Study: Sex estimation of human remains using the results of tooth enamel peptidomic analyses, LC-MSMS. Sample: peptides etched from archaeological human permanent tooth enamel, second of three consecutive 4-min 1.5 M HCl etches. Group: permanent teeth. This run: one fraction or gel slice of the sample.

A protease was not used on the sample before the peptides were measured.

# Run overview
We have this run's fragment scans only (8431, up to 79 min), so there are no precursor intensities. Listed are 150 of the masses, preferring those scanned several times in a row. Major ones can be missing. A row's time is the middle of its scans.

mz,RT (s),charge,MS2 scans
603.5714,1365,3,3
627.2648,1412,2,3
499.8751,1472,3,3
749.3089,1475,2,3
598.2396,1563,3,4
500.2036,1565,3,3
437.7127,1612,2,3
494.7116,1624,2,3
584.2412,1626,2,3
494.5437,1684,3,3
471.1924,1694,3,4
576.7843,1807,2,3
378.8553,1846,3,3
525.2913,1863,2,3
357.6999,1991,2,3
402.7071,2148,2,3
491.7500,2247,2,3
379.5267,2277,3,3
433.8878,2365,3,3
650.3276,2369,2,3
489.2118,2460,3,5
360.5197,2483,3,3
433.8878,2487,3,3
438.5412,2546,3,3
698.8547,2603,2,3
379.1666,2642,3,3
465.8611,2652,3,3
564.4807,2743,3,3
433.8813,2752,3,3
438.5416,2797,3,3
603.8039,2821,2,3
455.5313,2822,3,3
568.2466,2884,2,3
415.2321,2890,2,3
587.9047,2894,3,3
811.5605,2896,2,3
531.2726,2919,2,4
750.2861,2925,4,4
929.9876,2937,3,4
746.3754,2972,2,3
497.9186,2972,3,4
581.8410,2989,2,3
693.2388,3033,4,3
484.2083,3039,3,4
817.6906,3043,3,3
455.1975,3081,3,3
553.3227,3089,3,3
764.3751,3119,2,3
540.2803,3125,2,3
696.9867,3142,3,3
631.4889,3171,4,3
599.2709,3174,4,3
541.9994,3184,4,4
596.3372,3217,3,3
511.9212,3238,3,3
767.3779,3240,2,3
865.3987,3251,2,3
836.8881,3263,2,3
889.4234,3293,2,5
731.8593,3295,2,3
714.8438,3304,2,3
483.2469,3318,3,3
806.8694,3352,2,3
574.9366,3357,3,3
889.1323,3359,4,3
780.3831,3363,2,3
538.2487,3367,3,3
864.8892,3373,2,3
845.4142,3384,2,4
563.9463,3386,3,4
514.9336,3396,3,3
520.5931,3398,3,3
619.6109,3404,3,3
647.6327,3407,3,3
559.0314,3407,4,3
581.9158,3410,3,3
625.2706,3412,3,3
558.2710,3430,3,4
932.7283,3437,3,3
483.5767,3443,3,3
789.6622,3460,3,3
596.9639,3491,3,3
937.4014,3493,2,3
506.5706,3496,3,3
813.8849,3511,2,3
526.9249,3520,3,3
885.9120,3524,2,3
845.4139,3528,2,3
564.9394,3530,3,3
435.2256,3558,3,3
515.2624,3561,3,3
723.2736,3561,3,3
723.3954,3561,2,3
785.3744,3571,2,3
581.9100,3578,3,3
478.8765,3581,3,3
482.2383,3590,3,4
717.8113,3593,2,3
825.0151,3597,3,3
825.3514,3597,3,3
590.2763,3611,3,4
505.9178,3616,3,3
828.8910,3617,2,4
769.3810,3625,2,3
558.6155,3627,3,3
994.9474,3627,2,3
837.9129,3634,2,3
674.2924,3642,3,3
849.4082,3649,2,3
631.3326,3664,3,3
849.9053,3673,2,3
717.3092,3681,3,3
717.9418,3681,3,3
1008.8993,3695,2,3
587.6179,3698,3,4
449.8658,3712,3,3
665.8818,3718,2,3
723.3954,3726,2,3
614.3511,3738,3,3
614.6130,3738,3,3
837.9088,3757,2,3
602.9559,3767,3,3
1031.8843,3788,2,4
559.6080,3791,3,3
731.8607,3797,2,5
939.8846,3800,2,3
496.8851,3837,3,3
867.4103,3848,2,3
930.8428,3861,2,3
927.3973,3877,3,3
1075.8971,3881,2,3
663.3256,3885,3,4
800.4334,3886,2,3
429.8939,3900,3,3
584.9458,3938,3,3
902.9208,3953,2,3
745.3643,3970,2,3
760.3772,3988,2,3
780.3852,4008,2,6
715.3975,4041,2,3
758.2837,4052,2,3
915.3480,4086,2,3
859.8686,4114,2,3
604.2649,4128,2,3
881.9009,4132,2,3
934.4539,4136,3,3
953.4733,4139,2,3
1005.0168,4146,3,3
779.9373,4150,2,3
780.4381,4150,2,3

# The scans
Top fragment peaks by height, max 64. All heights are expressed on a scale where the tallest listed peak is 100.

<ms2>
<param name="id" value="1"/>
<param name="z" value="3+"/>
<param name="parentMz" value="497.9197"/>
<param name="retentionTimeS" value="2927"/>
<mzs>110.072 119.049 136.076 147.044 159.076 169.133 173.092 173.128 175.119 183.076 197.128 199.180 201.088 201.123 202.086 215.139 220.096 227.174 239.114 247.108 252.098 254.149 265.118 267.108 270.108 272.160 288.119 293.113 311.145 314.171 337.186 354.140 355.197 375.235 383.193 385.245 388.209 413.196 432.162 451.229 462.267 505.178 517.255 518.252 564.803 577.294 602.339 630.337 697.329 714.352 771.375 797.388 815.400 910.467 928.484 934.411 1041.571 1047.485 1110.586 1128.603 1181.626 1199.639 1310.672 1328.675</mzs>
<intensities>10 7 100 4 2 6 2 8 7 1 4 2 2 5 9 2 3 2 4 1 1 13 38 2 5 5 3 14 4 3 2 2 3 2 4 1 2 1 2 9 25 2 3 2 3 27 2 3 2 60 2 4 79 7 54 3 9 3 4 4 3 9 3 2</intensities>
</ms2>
Proposed peptide: YEASILTHDSSIR - 0.99
Source protein: Fibrinogen gamma chain (FGG, P02679)
Annotated peaks: 136.08 = immonium Y; 815.40 = y7; 714.35 = y6; 928.48 = y8; 265.12 = a2; 577.29 = y5; 462.27 = y4; 293.11 = b2; 254.15 = int(ASI-H2O); 110.07 = immonium H; 1199.64 = y11; 1041.57 = y9; 173.13 = int(SI-CO); 175.12 = y1; 910.47 = y8-H2O; 270.11 = int(EAS-H2O); 272.16 = int(ASI); 201.12 = int(SI); 1128.60 = y10; 797.39 = y7-H2O; 1110.59 = y10-H2O; 239.11 = int(TH); 197.13 = int(LT-H2O); 564.80 = y10 2+; 1310.67 = y12-H2O; 288.12 = int(EAS); 1181.63 = y11-H2O; 199.18 = int(IL-CO); 215.14 = int(LT); 159.08 = int(AS); 173.09 = int(EA-CO); 201.09 = int(EA); 1328.68 = y12; 354.14 = int(THD); 375.24 = y3; 697.33 = y6-NH3; 227.17 = int(IL); 183.08 = int(EA-H2O); 385.25 = int(ASIL)

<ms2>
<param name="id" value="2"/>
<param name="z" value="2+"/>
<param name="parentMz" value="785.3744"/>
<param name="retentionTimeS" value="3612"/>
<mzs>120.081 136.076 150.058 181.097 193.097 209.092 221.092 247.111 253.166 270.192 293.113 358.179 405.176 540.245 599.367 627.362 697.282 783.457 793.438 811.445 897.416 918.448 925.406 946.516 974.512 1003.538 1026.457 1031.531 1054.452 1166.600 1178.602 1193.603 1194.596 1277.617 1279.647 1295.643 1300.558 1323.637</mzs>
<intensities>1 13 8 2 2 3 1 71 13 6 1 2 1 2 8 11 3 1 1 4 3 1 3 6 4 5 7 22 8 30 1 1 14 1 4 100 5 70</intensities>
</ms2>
Proposed peptide: IRPPYPSYGYEPM - 0.99
Source protein: Amelogenin, X isoform (AMELX, Q99217)
Annotated peaks: 1295.64 = a11; 247.11 = y2; 1323.64 = b11; 1166.60 = a10; 1031.53 = b9; 1194.60 = b10; 136.08 = immonium Y; 253.17 = b2-NH3; 627.36 = b5; 150.06 = y1; 599.37 = a5; 946.52 = a8; 270.19 = b2; 1300.56 = y11; 1003.54 = a9; 974.51 = b8; 811.45 = b7; 697.28 = int(PSYGYE); 358.18 = int(PPY); 193.10 = int(YG-CO); 793.44 = b7-H2O; 221.09 = int(YG); 405.18 = int(PSYG); 293.11 = int(YE)

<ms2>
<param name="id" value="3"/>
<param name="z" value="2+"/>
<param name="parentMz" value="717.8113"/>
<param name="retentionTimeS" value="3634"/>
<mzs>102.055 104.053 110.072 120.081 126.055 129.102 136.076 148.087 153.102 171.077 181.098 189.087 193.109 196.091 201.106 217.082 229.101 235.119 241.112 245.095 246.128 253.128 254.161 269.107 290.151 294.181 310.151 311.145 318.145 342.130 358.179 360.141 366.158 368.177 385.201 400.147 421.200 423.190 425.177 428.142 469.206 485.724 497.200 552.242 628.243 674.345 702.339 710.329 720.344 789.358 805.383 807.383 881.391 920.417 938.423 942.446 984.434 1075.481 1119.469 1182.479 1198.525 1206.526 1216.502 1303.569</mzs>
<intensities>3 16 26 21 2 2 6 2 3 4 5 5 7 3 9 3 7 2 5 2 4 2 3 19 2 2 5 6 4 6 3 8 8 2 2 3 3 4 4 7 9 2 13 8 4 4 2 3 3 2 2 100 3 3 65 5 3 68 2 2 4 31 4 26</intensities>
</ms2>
Proposed peptide: MPMHMPRM(+15.99)PGFS - 0.90; MPMHMPRMP(+15.99)GFS - 0.10
The fragments leave the site open.
Source protein: Enamelin (ENAM, Q9NRM1)
Annotated peaks, taking the likeliest candidate: 807.38 = y7; 1075.48 = y9; 938.42 = y8; 1206.53 = y10; 110.07 = immonium H; 1303.57 = y11; 120.08 = immonium F; 269.11 = int(MH); 104.05 = immonium M; 497.20 = b4; 469.21 = a4; 201.11 = a2; 366.16 = int(PMH); 360.14 = b3; 229.10 = b2; 342.13 = b3-H2O; 241.11 = int(MH-CO); 628.24 = b5; 400.15 = int(MHM); 920.42 = y8-H2O; 710.33 = y6; 881.39 = b7; 254.16 = int(PR); 385.20 = int(MPR); 702.34 = int(PRM(+15.99)PGF); 245.10 = int(M(+15.99)P)

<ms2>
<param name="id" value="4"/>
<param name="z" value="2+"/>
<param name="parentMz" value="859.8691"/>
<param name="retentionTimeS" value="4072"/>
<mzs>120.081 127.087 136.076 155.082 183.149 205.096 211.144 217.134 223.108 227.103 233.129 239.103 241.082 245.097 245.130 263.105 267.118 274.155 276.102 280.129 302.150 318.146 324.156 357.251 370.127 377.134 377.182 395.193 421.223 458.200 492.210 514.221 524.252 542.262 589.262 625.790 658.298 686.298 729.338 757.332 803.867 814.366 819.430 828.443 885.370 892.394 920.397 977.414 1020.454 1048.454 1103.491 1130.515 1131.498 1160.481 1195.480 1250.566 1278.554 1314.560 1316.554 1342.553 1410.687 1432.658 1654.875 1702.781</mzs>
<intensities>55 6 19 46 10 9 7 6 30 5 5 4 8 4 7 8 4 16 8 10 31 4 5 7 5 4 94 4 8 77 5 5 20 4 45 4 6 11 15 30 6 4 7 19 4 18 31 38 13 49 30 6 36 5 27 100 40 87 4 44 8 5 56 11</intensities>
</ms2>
Proposed peptide: GREDPMAYGAM(+15.99)FPGFG - 0.99
Source protein: Ameloblastin (AMBN, Q9NP70)
Annotated peaks: 377.18 = y4; 1314.56 = a12; 458.20 = b4; 120.08 = immonium F; 1048.45 = b10; 155.08 = int(PG); 1342.55 = b12; 1278.55 = b12-CH4SO; 977.41 = b9; 920.40 = b8; 302.15 = int(FPG); 223.11 = y2; 757.33 = b7; 1195.48 = b11; 524.25 = y5; 136.08 = immonium Y; 892.39 = a8; 729.34 = a7; 1020.45 = a10; 686.30 = b6; 280.13 = y3; 205.10 = y2-H2O; 276.10 = int(GAM(+15.99)); 245.13 = int(FP); 658.30 = a6; 217.13 = int(FP-CO); 127.09 = int(PG-CO)

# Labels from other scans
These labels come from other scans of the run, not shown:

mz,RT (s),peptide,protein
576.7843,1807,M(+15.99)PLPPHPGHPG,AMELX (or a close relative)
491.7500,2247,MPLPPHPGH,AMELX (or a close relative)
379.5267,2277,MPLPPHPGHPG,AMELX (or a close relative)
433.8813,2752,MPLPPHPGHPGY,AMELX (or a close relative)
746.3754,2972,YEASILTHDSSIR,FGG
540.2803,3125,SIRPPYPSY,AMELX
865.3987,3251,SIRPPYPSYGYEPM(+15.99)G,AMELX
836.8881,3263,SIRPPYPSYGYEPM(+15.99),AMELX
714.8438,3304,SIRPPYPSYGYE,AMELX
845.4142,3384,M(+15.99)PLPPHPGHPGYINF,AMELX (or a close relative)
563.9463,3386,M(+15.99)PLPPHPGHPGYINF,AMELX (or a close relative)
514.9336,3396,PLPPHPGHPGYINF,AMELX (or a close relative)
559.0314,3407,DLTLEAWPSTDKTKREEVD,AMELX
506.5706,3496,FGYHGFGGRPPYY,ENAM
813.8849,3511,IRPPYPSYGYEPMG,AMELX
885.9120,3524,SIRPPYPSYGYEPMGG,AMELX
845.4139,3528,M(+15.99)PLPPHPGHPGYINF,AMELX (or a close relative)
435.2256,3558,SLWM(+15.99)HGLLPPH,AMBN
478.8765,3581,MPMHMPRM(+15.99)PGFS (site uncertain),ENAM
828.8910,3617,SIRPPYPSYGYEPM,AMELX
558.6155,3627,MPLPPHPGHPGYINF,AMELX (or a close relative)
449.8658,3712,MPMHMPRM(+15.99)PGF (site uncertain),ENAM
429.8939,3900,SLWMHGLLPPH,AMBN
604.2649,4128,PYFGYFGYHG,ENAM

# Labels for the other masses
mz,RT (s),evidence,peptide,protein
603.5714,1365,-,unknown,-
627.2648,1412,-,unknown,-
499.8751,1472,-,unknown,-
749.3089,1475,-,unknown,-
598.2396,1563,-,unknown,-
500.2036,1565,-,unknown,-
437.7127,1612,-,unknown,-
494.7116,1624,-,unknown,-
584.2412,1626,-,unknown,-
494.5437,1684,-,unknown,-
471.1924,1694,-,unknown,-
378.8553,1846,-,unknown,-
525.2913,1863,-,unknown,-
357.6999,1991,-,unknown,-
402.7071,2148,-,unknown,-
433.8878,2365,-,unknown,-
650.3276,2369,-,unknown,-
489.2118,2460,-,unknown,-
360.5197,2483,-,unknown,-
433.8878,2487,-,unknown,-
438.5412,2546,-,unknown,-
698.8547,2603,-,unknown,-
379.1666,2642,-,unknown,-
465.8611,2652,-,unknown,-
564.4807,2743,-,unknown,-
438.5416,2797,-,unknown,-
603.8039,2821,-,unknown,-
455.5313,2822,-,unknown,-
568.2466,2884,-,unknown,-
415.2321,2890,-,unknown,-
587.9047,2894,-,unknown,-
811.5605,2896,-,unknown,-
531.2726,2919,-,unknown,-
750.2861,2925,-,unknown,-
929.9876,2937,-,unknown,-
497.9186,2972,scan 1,YEASILTHDSSIR,FGG
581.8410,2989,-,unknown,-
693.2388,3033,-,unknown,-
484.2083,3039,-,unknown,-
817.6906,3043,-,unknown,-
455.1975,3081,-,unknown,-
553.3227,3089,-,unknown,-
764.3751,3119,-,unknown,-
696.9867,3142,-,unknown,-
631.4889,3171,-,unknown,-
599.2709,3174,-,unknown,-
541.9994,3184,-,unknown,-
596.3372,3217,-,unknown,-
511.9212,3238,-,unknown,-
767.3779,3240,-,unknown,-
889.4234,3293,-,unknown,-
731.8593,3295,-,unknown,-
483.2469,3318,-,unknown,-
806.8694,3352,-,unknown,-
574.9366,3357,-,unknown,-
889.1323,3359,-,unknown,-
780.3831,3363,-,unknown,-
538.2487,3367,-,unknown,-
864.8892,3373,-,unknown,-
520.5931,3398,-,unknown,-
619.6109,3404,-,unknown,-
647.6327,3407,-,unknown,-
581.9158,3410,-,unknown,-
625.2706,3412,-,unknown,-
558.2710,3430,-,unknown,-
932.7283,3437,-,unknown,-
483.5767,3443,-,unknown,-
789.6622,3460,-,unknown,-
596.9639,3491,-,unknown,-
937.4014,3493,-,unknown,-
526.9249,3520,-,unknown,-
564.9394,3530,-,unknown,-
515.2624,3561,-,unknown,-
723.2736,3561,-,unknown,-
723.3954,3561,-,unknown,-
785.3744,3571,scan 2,IRPPYPSYGYEPM,AMELX
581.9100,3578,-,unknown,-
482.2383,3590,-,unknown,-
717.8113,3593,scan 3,MPMHMPRM(+15.99)PGFS (site uncertain),ENAM
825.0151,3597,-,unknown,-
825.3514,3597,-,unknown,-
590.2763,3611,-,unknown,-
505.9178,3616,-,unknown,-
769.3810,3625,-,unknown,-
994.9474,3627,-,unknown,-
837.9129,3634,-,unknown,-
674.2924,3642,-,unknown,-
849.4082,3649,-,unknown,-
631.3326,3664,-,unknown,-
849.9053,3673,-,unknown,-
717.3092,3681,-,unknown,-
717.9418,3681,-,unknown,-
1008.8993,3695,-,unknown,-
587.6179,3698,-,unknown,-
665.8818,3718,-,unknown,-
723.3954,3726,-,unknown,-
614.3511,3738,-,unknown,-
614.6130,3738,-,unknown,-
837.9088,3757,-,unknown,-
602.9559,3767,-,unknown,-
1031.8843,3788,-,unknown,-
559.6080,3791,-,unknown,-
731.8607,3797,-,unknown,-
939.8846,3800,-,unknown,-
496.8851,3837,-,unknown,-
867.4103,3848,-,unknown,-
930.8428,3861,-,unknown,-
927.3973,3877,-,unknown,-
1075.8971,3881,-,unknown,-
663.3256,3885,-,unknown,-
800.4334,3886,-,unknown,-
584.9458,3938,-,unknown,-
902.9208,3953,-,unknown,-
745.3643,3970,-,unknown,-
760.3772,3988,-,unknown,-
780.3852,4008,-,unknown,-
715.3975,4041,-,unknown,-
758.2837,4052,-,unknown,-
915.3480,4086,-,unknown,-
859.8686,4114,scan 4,GREDPMAYGAM(+15.99)FPGFG,AMBN
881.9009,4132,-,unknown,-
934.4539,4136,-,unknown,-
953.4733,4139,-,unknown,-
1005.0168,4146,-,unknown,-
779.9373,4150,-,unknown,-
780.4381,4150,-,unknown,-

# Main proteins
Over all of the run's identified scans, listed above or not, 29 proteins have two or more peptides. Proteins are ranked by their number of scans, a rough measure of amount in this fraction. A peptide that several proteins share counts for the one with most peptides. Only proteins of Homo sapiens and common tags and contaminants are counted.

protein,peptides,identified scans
"Amelogenin, X isoform (AMELX, Q99217)",66,205
"Enamelin (ENAM, Q9NRM1)",32,73
"Ameloblastin (AMBN, Q9NP70)",11,24
"Fibrinogen alpha chain (FGA, P02671)",16,23
"Lysozyme C (LYZ, P00698, Gallus gallus), a common contaminant",13,18
"Fibrinogen gamma chain (FGG, P02679)",10,13
"Apolipoprotein A-I (APOA1, P02647)",9,10
"Fibrinogen beta chain (FGB, P02675)",5,8
"Complement C4-A (C4A, P0C0L4) (or a close relative)",6,6
"Histone H4 (H4C1, P62805)",4,6
"Cytochrome c (CYCS, P62894, Bos taurus), a common contaminant",4,6
"Apolipoprotein A-IV (APOA4, P06727)",5,5
"Heat shock 70 kDa protein 1A (HSPA1A, P0DMV8)",5,5
"Albumin (ALB, P02769, Bos taurus), a common contaminant",4,5
"Actin, cytoplasmic 2 (ACTG1, P63261) (or a close relative)",4,4
"Keratin, type I cytoskeletal 9 (KRT9, P35527), a common contaminant",4,4
"Apolipoprotein E (APOE, P02649)",4,4
"Albumin (ALB, P02768)",4,4
"Immunoglobulin heavy constant mu (IGHM, P01871) (or a close relative)",3,3
"Clusterin (CLU, P10909)",3,3
"Collagen alpha-1(XVII) chain (COL17A1, Q9UMD9)",3,3
"Keratin, type II cytoskeletal 1 (KRT1, P04264), a common contaminant",3,3
"Prothrombin (F2, P00734)",2,2
"Elongation factor 1-alpha 1 (EEF1A1, P68104) (or a close relative)",2,2
"60 kDa heat shock protein, mitochondrial (HSPD1, P10809)",2,2
"Vitronectin (VTN, P04004)",2,2
"Alpha-enolase (ENO1, P06733)",2,2
"Tubulin alpha-1A chain (TUBA1A, Q71U36) (or a close relative)",2,2
"Keratin, type I cytoskeletal 10 (KRT10, P13645), a common contaminant",2,2